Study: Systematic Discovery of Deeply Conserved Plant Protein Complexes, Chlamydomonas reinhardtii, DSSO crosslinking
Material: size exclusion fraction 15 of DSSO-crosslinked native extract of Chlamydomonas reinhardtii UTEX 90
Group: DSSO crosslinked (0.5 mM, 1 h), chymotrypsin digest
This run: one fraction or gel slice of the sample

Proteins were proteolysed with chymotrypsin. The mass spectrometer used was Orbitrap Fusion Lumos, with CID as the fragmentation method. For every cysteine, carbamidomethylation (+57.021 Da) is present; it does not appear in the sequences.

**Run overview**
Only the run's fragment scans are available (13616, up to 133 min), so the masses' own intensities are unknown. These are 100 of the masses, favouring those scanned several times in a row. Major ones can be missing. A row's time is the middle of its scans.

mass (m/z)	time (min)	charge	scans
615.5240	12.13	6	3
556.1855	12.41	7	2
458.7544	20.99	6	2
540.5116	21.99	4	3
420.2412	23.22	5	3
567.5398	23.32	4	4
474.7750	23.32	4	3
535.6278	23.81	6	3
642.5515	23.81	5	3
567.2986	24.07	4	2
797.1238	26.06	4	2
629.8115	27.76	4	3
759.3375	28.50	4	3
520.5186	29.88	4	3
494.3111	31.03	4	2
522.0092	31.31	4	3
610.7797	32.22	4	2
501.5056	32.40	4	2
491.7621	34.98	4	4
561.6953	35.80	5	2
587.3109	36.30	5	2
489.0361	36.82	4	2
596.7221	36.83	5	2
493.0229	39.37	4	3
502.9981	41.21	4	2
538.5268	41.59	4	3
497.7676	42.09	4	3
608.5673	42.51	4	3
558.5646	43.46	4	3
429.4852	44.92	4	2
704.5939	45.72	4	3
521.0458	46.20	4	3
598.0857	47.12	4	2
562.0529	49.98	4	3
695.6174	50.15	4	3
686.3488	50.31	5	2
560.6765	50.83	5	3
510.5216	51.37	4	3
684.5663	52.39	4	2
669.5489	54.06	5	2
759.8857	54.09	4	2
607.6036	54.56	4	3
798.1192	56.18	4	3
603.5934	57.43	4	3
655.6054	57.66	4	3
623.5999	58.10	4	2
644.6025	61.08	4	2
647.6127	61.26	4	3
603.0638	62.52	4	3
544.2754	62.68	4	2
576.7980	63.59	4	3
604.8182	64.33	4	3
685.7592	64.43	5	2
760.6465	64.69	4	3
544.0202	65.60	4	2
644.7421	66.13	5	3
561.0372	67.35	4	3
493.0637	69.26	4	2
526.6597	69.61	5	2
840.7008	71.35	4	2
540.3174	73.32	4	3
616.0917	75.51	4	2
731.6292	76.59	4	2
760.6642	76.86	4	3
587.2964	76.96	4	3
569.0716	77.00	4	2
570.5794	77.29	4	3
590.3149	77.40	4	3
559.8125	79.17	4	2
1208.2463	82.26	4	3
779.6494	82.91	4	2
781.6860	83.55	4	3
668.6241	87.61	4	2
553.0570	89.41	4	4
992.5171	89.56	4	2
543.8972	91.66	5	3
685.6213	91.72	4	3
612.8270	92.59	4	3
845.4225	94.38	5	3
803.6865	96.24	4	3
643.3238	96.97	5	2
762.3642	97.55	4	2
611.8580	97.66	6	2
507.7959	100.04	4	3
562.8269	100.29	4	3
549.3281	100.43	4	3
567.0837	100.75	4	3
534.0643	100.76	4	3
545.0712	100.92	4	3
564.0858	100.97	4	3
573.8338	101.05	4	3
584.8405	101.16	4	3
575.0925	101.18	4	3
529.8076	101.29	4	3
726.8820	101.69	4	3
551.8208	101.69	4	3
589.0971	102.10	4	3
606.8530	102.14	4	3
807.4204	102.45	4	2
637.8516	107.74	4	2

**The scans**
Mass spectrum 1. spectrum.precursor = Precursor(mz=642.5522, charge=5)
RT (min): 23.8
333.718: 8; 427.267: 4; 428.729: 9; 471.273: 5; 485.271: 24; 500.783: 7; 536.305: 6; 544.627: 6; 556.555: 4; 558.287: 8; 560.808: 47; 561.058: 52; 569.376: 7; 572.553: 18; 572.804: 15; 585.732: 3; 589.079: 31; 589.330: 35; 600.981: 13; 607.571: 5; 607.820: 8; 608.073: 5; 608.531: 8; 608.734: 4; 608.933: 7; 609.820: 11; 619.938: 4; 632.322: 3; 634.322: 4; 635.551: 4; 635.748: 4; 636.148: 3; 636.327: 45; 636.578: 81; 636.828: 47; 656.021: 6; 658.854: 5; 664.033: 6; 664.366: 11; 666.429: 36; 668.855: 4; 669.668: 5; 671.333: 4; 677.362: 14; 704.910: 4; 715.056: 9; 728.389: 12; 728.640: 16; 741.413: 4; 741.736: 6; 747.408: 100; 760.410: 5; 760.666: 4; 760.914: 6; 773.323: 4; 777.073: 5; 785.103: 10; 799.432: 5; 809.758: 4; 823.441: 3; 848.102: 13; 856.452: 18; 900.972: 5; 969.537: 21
Putative IDs:
#1 GLKGAKDADLPITKGPQTTGENGKGGSVRSRL 90%
Annotated peaks:
* 747.41 = y22+++
* 485.27 = b10++
* 969.54 = b10
* 856.45 = b9
* 677.36 = y20+++
* 600.98 = y18+++
* 785.10 = y23+++
* 428.73 = b9++
* 715.06 = y21+++
* 608.53 = y30^5
* 608.93 = y30^5 13C2
* 658.85 = y13++
* 900.97 = y18++
* 427.27 = b5
* 608.73 = y30^5 13C
* 704.91 = b14++
* 823.44 = y24+++

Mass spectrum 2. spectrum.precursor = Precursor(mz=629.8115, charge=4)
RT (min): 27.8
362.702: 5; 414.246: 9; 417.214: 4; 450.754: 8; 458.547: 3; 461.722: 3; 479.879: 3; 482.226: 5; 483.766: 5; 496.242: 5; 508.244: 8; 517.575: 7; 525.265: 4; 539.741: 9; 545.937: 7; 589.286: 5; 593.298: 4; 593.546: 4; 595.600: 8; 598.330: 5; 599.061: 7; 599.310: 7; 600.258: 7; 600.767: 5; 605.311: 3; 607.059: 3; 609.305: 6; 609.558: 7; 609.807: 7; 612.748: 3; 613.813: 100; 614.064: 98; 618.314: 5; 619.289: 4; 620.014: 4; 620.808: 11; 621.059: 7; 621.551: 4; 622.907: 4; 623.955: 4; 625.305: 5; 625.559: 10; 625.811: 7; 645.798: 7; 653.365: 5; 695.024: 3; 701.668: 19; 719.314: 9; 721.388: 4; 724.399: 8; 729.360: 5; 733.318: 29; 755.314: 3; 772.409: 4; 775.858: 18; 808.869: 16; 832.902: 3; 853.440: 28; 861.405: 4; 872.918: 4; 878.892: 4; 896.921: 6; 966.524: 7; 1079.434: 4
Putative IDs:
#1 RKEPNFKCDDM[+15.9949]IIEAKKGSSF 99%
Annotated peaks:
* 613.81 = precursor-CH4SO++++
* 614.06 = precursor-CH4SO++++ 13C
* 853.44 = y8
* 701.67 = y18+++
* 775.86 = b12++
* 808.87 = y14++
* 625.56 = precursor-NH3++++
* 414.25 = b3
* 719.31 = b11++
* 508.24 = y5-NH3
* 450.75 = b7++
* 724.40 = y7
* 625.81 = precursor-NH3++++ 13C
* 645.80 = b10++
* 966.52 = y9
* 517.58 = b12+++
* 896.92 = b14++
* 625.31 = precursor-H2O++++
* 483.77 = y9++
* 362.70 = y7++
* 653.37 = y6
* 525.27 = y5
* 872.92 = y15++
* 772.41 = b6
* 479.88 = b11+++
* 605.31 = y11-NH3++

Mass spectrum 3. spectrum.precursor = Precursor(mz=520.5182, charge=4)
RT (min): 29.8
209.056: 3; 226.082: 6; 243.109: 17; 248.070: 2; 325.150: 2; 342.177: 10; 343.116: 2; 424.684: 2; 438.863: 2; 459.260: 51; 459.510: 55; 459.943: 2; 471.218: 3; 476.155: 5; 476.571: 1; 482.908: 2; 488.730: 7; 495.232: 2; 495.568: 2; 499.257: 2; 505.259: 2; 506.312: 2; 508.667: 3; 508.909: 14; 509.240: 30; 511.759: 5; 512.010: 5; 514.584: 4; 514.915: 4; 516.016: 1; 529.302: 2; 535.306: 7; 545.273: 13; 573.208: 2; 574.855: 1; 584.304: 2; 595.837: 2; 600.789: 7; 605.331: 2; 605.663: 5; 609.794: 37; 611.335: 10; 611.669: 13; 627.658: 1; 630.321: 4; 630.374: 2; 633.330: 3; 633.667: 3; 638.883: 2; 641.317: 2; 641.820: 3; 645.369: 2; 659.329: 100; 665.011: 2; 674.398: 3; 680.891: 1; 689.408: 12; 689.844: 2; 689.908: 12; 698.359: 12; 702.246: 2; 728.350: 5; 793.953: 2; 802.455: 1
Putative IDs:
#1 SCNNPETQIKIKKENIY 90%
Annotated peaks:
* 611.67 = y15+++ 13C
* 689.91 = y11++ 13C
* 689.41 = y11++
* 698.36 = b12-H2O++
* 611.34 = y15+++
* 535.31 = y13+++
* 476.16 = b4
* 633.67 = b16+++ 13C
* 633.33 = b16+++
* 248.07 = b2
* 459.94 = y11+++
* 638.88 = y10++
* 573.21 = b5
* 630.37 = y10-NH3++
* 702.25 = b6
* 680.89 = y11-NH3++
* 802.46 = y13++
* 574.86 = y9++
* 516.02 = precursor-H2O++++

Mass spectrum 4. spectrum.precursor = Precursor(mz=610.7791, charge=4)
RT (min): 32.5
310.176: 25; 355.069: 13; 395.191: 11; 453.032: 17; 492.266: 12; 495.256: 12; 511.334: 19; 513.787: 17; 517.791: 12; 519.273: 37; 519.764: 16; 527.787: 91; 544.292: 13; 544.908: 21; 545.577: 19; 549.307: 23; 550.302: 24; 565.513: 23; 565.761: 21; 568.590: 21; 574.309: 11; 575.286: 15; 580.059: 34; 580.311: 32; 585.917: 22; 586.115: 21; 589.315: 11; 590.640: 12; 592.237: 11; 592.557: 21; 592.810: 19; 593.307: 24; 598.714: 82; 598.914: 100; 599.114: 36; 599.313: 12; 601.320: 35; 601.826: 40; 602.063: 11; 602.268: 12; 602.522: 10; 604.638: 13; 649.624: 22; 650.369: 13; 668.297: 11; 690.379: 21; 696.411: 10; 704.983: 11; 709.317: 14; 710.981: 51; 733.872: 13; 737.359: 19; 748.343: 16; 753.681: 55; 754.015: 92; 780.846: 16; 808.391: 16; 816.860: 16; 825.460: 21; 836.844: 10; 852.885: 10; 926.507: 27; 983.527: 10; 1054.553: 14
Putative IDs:
#1 KGEPHVCITM[+15.9949]YGDGAANQGQKY 85%
#2 another sequence or form 15%
Annotated peaks:
* 754.02 = b21+++ 13C
* 753.68 = b21+++
* 710.98 = b20+++
* 310.18 = y2
* 544.91 = b15+++
* 568.59 = b16+++
* 737.36 = y6
* 816.86 = b15++
* 709.32 = y19+++
* 495.26 = y4
* 395.19 = b4-NH3
* 668.30 = b19+++

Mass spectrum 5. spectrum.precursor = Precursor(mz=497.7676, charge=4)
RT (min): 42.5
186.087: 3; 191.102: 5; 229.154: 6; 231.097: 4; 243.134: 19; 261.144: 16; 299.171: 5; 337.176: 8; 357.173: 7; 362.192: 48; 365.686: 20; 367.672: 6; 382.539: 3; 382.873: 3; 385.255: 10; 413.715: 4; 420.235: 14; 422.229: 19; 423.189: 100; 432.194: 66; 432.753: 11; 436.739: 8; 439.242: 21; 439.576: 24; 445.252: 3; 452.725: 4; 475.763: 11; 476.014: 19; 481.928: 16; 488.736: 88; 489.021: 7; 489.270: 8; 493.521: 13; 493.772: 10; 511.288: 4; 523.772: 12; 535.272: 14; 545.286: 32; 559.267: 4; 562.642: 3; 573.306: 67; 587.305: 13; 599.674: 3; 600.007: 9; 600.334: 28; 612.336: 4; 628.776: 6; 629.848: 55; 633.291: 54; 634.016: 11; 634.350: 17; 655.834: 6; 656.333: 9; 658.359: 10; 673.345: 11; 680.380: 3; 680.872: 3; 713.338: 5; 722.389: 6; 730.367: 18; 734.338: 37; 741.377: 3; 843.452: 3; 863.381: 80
Putative IDs:
#1 FRVREGDSVVIGQCRPL 90%
Annotated peaks:
* 573.31 = b10++
* 629.85 = b11++
* 545.29 = y4
* 439.58 = b12+++ 13C
* 439.24 = b12+++
* 365.69 = y6++
* 422.23 = y7++
* 730.37 = y6
* 481.93 = b13+++
* 420.24 = b11+++
* 535.27 = b14+++
* 587.31 = b15+++
* 523.77 = b9++
* 673.35 = y5
* 658.36 = b12++
* 385.26 = y3
* 337.18 = y5++
* 357.17 = y6-NH3++
* 229.15 = y2
* 722.39 = b13++
* 299.17 = internal IGQ
* 713.34 = y6-NH3
* 413.72 = y7-NH3++
* 843.45 = y7
* 382.87 = b10+++ 13C
* 382.54 = b10+++

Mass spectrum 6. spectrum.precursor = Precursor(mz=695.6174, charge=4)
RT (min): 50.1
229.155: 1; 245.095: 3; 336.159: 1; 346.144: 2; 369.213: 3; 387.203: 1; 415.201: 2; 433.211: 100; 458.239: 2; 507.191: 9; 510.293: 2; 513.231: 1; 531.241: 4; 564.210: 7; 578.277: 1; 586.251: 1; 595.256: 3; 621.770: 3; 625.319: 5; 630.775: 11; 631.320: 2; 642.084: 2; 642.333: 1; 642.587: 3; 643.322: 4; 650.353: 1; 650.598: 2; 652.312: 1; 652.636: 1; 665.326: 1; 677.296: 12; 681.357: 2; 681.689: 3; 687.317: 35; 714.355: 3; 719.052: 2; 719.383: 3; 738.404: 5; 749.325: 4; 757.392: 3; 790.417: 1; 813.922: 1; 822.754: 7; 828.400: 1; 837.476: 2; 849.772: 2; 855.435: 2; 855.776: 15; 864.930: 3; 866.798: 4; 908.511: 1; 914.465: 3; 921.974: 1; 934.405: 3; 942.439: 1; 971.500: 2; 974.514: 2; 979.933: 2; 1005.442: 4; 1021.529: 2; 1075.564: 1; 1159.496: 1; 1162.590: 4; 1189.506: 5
Putative IDs:
#1 TLVGEEAREQAAKDKSSAAVIDVTKY 90%
Annotated peaks:
* 855.78 = y24+++
* 822.75 = y23+++
* 738.40 = y6
* 625.32 = y5
* 866.80 = b25+++
* 642.59 = y24++++ 13C2
* 681.69 = b20+++ 13C
* 719.38 = b21+++ 13C
* 757.39 = b22+++
* 642.08 = y24++++
* 510.29 = y4
* 681.36 = b20+++
* 719.05 = b21+++
* 1021.53 = b20++
* 837.48 = y7
* 642.33 = y24++++ 13C
* 908.51 = y8
* 813.92 = b15++
* 790.42 = b23+++

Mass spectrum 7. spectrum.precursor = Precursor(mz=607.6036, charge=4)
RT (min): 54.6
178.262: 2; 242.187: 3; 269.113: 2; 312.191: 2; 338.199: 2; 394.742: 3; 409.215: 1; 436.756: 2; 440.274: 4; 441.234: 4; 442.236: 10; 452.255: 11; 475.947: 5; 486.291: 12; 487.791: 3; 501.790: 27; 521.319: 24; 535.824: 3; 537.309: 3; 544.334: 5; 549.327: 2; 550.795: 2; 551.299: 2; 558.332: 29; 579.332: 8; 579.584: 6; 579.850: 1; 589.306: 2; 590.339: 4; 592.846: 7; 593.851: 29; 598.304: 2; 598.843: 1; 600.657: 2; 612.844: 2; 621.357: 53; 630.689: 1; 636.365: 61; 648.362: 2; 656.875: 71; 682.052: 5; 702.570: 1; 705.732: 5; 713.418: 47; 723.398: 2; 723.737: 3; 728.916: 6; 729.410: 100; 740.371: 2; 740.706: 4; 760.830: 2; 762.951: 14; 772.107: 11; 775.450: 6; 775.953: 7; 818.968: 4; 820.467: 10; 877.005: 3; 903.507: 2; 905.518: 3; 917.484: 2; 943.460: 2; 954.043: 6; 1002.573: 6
Putative IDs:
#1 IKAAHPGLDVIAGNVVTGAQARRL 99%
Annotated peaks:
* 729.41 = y22+++
* 656.88 = y13++
* 636.37 = y19+++
* 621.36 = y12++
* 713.42 = y14++
* 593.85 = b12++
* 558.33 = b11++
* 501.79 = b10++
* 521.32 = b5
* 762.95 = y15++
* 486.29 = y9++
* 772.11 = y23+++
* 452.26 = b9++
* 820.47 = y16++
* 579.33 = y23++++
* 592.85 = y11++
* 728.92 = b15++
* 1002.57 = b10
* 954.04 = y19++
* 579.58 = y23++++ 13C
* 475.95 = y14+++
* 682.05 = y20+++
* 705.73 = y21+++
* 535.82 = y10++
* 394.74 = b8++
* 242.19 = b2
* 877.01 = y17++
* 905.52 = y18++
* 549.33 = b11-H2O++
* 903.51 = b9
* 436.76 = y8++
* 338.20 = b7++
* 648.36 = y13-NH3++
* 612.84 = y12-NH3++

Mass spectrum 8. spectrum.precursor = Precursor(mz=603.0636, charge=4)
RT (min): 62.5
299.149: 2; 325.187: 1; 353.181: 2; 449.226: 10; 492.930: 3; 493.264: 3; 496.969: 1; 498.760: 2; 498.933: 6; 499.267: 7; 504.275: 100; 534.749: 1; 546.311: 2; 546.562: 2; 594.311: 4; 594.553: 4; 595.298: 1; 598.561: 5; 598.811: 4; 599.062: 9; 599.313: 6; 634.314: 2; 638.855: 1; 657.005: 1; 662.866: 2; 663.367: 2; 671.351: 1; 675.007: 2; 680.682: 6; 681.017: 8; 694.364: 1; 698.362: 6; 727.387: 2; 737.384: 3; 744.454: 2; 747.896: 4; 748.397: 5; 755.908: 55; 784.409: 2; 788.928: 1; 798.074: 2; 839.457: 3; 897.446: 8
Putative IDs:
#1 QAAVARNMNESLKVPEFRVSY 90%
Annotated peaks:
* 449.23 = y7++
* 599.06 = precursor-NH3++++ 13C
* 681.02 = y17+++ 13C
* 897.45 = y7
* 599.31 = precursor-NH3++++ 13C2
* 680.68 = y17+++
* 698.36 = b13-H2O++
* 748.40 = b14-H2O++ 13C
* 598.56 = precursor-H2O++++
* 598.81 = precursor-NH3++++
* 747.90 = b14-H2O++
* 737.38 = y19+++
* 663.37 = y11++ 13C
* 662.87 = y11++
* 784.41 = y13++
* 727.39 = y12++
* 498.76 = y8++
* 353.18 = b4-NH3
* 634.31 = b12-H2O++
* 671.35 = y5
* 534.75 = b10-NH3++
* 657.01 = y16+++
* 694.36 = b7-NH3

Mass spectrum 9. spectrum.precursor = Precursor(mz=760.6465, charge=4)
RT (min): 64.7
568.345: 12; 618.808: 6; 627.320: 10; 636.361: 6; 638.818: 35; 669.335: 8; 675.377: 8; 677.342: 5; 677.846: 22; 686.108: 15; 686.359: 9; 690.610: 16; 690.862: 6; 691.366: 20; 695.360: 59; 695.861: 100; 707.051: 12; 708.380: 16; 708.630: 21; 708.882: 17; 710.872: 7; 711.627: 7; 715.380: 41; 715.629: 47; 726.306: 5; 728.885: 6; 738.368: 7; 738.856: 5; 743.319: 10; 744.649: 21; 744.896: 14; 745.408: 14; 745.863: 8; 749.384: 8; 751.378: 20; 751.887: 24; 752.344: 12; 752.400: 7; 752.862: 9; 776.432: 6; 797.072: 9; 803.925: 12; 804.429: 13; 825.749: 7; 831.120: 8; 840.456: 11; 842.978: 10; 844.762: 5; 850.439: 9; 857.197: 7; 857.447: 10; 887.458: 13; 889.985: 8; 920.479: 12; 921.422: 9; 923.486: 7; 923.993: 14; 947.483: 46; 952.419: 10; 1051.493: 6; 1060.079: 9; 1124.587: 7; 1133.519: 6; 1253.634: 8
Putative IDs:
#1 AKSM[+15.9949]DTSLAPDKVELATISRDAASGKVVY 90%
Annotated peaks:
* 947.48 = y27+++
* 744.65 = precursor-CH4SO++++
* 744.90 = precursor-CH4SO++++ 13C
* 887.46 = b26+++
* 920.48 = b27+++
* 707.05 = y20+++
* 840.46 = y16++
* 921.42 = b9
* 1060.08 = y20++
* 749.38 = b21+++
* 889.99 = y17++
* 831.12 = y24+++
* 710.87 = y14-NH3++
* 825.75 = b24+++
* 636.36 = y18+++
* 776.43 = y8-H2O
* 1133.52 = b11
* 844.76 = b25+++

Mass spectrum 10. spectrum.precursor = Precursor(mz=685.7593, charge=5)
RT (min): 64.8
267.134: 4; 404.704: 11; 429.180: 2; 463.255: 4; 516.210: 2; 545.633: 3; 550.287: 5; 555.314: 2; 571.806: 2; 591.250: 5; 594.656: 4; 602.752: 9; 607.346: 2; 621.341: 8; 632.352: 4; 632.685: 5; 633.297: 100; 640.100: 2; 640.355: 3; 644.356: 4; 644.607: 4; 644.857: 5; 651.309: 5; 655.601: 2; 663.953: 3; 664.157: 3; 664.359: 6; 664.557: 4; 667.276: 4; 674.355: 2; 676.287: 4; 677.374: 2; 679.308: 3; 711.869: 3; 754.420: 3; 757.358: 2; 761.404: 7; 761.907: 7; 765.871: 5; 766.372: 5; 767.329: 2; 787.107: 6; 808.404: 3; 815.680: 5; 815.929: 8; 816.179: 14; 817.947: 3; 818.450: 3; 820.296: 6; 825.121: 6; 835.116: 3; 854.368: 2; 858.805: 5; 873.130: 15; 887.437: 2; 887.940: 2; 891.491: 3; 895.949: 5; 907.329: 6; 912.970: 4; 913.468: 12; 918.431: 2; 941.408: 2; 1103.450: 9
Putative IDs:
#1 AGRVEQGVVKPGDEVIFLPTHTTANPCTGKVF 60%
#2 another sequence or form 40%
Annotated peaks:
* 873.13 = b25+++
* 404.70 = y7++
* 761.91 = b15++ 13C
* 761.40 = b15++
* 766.37 = y14++ 13C
* 632.69 = b18+++ 13C
* 765.87 = y14++
* 895.95 = y16++
* 594.66 = b17+++
* 632.35 = b18+++
* 545.63 = b16+++
* 818.45 = b16++ 13C
* 817.95 = b16++
* 711.87 = b14++
* 835.12 = b24+++
* 808.40 = y7
* 757.36 = y14-NH3++
* 887.94 = y16-NH3++ 13C
* 887.44 = y16-NH3++

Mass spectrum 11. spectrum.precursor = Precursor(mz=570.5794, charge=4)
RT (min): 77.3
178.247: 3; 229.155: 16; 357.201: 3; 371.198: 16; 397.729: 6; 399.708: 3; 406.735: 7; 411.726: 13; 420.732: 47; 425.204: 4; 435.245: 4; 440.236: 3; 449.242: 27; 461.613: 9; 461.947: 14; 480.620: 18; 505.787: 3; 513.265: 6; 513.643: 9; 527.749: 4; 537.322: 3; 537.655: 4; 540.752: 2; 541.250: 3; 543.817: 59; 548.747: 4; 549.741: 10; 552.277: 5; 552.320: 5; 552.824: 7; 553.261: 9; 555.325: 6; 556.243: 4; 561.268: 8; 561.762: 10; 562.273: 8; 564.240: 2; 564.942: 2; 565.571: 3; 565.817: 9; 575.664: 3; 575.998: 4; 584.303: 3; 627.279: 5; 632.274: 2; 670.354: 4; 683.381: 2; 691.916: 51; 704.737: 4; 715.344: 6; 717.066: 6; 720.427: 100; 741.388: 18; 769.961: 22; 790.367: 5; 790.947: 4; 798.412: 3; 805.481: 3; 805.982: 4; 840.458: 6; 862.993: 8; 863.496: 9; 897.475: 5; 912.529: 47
Putative IDs:
#1 AREVVDAVGPVVVEAAKKTVEL 90%
Annotated peaks:
* 720.43 = y14++
* 691.92 = y13++
* 420.73 = b8++
* 912.53 = y18++
* 449.24 = b9++
* 769.96 = y15++
* 480.62 = y14+++
* 741.39 = b7
* 371.20 = b7++
* 461.95 = y13+++ 13C
* 411.73 = b8-H2O++
* 513.64 = y15+++
* 863.50 = y17++ 13C
* 461.61 = y13+++
* 862.99 = y17++
* 552.82 = y21++++
* 555.33 = b5
* 840.46 = b8
* 897.48 = b9
* 576.00 = y17+++ 13C
* 805.98 = y16++ 13C
* 537.66 = y16+++ 13C
* 670.35 = b6
* 805.48 = y16++
* 537.32 = y16+++
* 575.66 = y17+++
* 440.24 = b9-H2O++

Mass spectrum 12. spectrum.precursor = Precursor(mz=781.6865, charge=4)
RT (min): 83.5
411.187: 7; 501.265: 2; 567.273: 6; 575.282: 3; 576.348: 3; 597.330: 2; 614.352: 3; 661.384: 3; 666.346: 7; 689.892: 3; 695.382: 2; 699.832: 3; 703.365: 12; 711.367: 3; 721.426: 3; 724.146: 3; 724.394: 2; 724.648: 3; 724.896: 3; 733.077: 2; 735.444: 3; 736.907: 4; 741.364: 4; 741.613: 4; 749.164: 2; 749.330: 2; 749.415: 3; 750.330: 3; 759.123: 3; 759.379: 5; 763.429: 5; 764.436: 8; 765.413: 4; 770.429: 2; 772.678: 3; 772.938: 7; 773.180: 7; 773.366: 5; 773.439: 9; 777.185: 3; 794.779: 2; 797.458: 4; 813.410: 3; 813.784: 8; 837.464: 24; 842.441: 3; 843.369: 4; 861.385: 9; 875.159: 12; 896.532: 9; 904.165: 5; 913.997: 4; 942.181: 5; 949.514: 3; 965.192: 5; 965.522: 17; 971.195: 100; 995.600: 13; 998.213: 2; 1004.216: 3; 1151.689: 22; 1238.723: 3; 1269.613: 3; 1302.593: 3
Putative IDs:
#1 LVSNSIAGSVIGKAGANIEQLQRSSGARVQL 90%
Annotated peaks:
* 971.20 = y29+++
* 837.46 = y25+++
* 875.16 = y26+++
* 813.78 = y24+++
* 942.18 = y28+++
* 904.17 = y27+++
* 914.00 = y17++
* 949.51 = y18++
* 777.19 = precursor-H2O++++
* 1004.22 = y30+++
* 614.35 = b6
* 724.39 = b8-H2O
* 794.78 = y23+++
* 770.43 = b17++
* 998.21 = b30+++
* 597.33 = b6-NH3
* 501.27 = b5

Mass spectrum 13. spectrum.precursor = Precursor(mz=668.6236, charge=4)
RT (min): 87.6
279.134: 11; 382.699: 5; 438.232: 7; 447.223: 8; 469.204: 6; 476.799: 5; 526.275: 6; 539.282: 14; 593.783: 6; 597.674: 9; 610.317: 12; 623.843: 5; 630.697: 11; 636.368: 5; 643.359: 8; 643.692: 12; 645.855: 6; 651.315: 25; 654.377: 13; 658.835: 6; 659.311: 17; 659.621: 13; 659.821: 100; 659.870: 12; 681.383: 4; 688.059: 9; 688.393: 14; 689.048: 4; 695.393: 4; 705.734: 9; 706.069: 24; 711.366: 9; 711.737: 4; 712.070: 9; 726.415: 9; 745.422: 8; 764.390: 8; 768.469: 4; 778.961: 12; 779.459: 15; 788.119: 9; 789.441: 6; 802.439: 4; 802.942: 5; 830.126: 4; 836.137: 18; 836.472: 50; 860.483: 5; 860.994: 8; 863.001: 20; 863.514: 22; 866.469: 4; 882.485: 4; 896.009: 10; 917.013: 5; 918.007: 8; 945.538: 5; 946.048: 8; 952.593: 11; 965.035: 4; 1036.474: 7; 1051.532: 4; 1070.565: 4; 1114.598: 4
Putative IDs:
#1 GGKELGALPVQDVISRVAVATATKGSF 90%
Annotated peaks:
* 836.47 = b26+++ 13C
* 836.14 = b26+++
* 688.39 = b21+++ 13C
* 539.28 = y5
* 654.38 = b20+++
* 610.32 = y6
* 630.70 = b19+++
* 896.01 = b18++
* 597.67 = b18+++
* 688.06 = b21+++
* 788.12 = b24+++
* 711.37 = y7
* 726.42 = b8
* 745.42 = b23+++
* 764.39 = y8-H2O
* 946.05 = b19++ 13C
* 438.23 = y4
* 860.48 = b17++
* 623.84 = b13-H2O++
* 945.54 = b19++
* 802.94 = y16-NH3++
* 382.70 = y8-H2O++
* 695.39 = y14-H2O++
* 802.44 = b16-NH3++
* 866.47 = y17-H2O++
* 711.74 = b22+++

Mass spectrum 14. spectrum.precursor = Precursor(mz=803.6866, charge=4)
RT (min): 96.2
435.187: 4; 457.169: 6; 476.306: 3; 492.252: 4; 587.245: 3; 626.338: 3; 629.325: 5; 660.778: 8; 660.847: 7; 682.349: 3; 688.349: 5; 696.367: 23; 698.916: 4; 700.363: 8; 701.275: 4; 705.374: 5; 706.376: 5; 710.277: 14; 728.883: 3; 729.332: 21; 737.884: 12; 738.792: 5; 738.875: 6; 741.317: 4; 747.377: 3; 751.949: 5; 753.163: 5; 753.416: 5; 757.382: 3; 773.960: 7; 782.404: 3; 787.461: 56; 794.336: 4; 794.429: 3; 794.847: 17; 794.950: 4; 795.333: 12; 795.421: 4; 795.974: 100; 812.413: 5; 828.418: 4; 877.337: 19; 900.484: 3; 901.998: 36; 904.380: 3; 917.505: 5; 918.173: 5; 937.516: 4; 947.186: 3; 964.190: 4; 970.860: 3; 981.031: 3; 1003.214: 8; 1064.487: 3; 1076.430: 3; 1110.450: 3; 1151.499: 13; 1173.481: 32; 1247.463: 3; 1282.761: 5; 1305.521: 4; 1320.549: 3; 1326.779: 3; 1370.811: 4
Putative IDs:
#1 AATAAATAAGAPAAAISAPPQPGAPSLIGRLGSAVW 60%
#2 another sequence or form 40%
Annotated peaks:
* 902.00 = y18++
* 700.36 = b9
* 629.33 = b8
* 937.52 = y19++
* 828.42 = b11
* 757.38 = b10
* 682.35 = b9-H2O
* 981.03 = y20++

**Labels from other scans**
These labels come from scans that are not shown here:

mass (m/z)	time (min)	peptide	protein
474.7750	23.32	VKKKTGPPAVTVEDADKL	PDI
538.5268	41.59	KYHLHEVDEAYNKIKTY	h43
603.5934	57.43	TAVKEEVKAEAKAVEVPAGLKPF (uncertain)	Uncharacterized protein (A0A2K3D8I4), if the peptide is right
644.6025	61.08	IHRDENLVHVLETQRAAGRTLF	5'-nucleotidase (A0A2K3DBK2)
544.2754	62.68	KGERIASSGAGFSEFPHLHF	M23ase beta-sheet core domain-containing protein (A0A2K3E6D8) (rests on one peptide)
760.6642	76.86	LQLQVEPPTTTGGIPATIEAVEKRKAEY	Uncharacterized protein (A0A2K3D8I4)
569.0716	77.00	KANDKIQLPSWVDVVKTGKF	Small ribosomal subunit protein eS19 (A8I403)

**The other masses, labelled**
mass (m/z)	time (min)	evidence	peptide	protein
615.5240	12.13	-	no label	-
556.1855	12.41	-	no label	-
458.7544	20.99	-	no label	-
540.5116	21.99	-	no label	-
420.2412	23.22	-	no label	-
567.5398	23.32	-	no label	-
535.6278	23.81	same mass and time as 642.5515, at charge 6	GLKGAKDADLPITKGPQTTGENGKGGSVRSRL	PSAH
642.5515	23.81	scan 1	GLKGAKDADLPITKGPQTTGENGKGGSVRSRL	PSAH
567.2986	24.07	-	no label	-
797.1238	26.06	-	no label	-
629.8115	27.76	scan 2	RKEPNFKCDDM[+15.9949]IIEAKKGSSF	Rap38
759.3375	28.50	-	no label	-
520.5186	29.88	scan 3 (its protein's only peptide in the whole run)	SCNNPETQIKIKKENIY	EIF5Bbp (rests on one peptide)
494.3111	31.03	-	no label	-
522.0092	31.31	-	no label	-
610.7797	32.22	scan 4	KGEPHVCITM[+15.9949]YGDGAANQGQKY	Pyruvate dehydrogenase E1 component subunit alpha (A0A2K3DKC3)
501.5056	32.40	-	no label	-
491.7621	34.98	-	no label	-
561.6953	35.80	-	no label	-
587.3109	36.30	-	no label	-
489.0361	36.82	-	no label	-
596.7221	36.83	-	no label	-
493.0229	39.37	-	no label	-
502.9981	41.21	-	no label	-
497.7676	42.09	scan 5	FRVREGDSVVIGQCRPL	Small ribosomal subunit protein uS17 N-terminal domain-containing protein (A8JHC3)
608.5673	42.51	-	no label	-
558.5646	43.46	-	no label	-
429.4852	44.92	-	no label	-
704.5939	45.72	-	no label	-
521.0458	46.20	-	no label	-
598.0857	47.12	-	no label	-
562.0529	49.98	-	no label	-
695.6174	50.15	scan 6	TLVGEEAREQAAKDKSSAAVIDVTKY	Large ribosomal subunit protein uL15/eL18 domain-containing protein (A8I2T0)
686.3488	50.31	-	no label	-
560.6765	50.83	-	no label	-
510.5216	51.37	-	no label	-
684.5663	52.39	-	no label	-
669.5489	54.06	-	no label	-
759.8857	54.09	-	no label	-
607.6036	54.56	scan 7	IKAAHPGLDVIAGNVVTGAQARRL	Inosine-5'-monophosphate dehydrogenase (A8JAP7)
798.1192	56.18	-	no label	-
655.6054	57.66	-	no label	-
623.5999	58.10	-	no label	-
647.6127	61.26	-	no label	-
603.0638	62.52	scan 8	QAAVARNMNESLKVPEFRVSY	Dihydrolipoamide acetyltransferase component of pyruvate dehydrogenase complex (A0A2K3DW88)
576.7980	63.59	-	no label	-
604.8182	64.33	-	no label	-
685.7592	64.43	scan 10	AGRVEQGVVKPGDEVIFLPTHTTANPCTGKVF (uncertain)	Elongation factor Tu, chloroplastic (A0A2K3D3E1), if the peptide is right
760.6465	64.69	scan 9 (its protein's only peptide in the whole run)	AKSM[+15.9949]DTSLAPDKVELATISRDAASGKVVY	Proteasome subunit alpha type (A8ID63) (rests on one peptide)
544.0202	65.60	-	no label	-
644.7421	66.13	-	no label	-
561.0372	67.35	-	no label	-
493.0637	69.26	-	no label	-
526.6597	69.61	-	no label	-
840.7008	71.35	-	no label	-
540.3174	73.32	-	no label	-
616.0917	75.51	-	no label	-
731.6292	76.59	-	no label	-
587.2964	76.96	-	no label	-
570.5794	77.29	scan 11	AREVVDAVGPVVVEAAKKTVEL	CaS
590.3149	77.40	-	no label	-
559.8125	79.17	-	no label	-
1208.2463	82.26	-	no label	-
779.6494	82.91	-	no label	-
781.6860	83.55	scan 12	LVSNSIAGSVIGKAGANIEQLQRSSGARVQL	K Homology domain-containing protein (A8J3F8)
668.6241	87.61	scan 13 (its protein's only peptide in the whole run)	GGKELGALPVQDVISRVAVATATKGSF	threonine--tRNA ligase (A0A2K3D985) (rests on one peptide)
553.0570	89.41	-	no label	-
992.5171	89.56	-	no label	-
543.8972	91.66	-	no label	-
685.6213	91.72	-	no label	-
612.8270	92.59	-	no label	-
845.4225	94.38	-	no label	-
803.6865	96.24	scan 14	AATAAATAAGAPAAAISAPPQPGAPSLIGRLGSAVW (uncertain)	Lipoxygenase (A0A2K3D2I6), if the peptide is right
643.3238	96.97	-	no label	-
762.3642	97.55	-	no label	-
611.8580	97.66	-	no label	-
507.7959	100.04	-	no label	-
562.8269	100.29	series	likely an ethoxylated polymer, in a series with steps of C2H4O	-
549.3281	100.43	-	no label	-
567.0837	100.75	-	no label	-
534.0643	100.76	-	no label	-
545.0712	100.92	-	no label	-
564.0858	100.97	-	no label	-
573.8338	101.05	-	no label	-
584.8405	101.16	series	likely an ethoxylated polymer, in a series with steps of C2H4O	-
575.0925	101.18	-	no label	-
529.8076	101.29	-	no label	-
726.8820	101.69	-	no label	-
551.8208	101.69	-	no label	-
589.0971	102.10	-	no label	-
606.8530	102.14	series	likely an ethoxylated polymer, in a series with steps of C2H4O	-
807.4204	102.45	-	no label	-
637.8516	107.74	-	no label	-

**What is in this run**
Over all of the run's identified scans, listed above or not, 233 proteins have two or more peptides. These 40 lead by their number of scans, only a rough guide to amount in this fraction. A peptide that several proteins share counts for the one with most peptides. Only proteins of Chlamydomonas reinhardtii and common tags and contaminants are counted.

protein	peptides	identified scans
Fe-assimilating protein 1 (h43, Q9LD42)	19	53
Elongation factor Tu, chloroplastic (CHLRE_12g498600v5, A0A2K3D3E1)	15	33
Inosine-5'-monophosphate dehydrogenase (CHLRE_14g614300v5, A8JAP7)	9	22
Protein disulfide-isomerase (PDI, O48949)	14	21
Ribulose bisphosphate carboxylase large chain (rbcL, P00877)	13	21
38 kDa ribosome-associated protein (Rap38, Q6Y682)	9	19
Uncharacterized protein (CHLRE_11g478800v5, A0A2K3D8I4)	10	18
Uncharacterized protein (CHLRE_06g261450v5, A8HXE1)	6	17
Uncharacterized protein (CHLRE_10g439900v5, A0A2K3DAF7)	5	15
Uncharacterized protein (CHLRE_09g392867v5, A0A2K3DCH9)	11	14
Calcium sensing receptor (CaS, Q75T33)	6	14
ATP synthase subunit alpha (atpA, Q96550)	11	13
Coatomer subunit alpha (CHLRE_13g565850v5, A0A2K3CZA0)	9	13
Large ribosomal subunit protein uL18 C-terminal eukaryotes domain-containing protein (CHLRE_14g621450v5, A8HP55)	9	13
Uncharacterized protein (CHLRE_14g617900v5, A8HNX3)	9	12
Uncharacterized protein (CHLRE_09g388200v5, A8IZK3)	7	12
Uncharacterized protein (CHLRE_01g040000v5, A8HMG7)	5	12
Glyceraldehyde-3-phosphate dehydrogenase A, chloroplastic (GAPA, P50362)	8	11
Histone H2B.3 (P54346) (or a close relative)	7	11
38 kDa RNA-binding protein (RB38, Q6EMK7)	6	10
Photosystem I reaction center subunit III, chloroplastic (PSAF, P12356)	5	10
Geranylgeranyl diphosphate reductase, chloroplastic (CHLRE_01g050950v5, A8HNE8)	5	10
Uncharacterized protein (CHLRE_13g568900v5, A8HS59)	5	10
Elongation factor 3 (CHLRE_04g222700v5, A8ISZ1)	8	9
Heat shock protein 90B (HSP90B, A0A220IUF1)	6	9
Large ribosomal subunit protein bL28c (CHLRE_06g265800v5, A8HWS8)	6	9
Proteasome subunit alpha type (CHLRE_01g030850v5, A8HQI6)	6	8
Small ribosomal subunit protein uS17 N-terminal domain-containing protein (CHLRE_12g514500v5, A8JHC3)	6	8
Sulfatase N-terminal domain-containing protein (CHLRE_04g226050v5, A0A2K3DUM3)	5	8
Phosphoglycerate mutase (CHLRE_06g293150v5, A0A2K3DQE1)	5	8
Lipoxygenase (CHLRE_12g512300v5, A0A2K3D2I6)	4	8
Uncharacterized protein (CHLRE_06g272850v5, A8HVP7)	4	8
Cyanobacterial aminoacyl-tRNA synthetase CAAD domain-containing protein (CHLRE_05g233950v5, A0A2K3DRS1)	4	8
Histone H2A (H2A-II, P50567)	7	7
Lysine--tRNA ligase (CHLRE_03g160500v5, A8J7C8)	6	7
Fructose-bisphosphate aldolase 1, chloroplastic (ALDCHL, Q42690)	5	7
Mastigoneme-like protein (Q8LRM7)	5	7
Uncharacterized protein (CHLRE_06g269950v5, A8HW56)	5	7
5'-nucleotidase (CHLRE_10g456900v5, A0A2K3DBK2)	5	7
3-oxoacyl-[acyl-carrier-protein] synthase (CHLRE_11g467723v5, A0A2K3D7U3)	5	7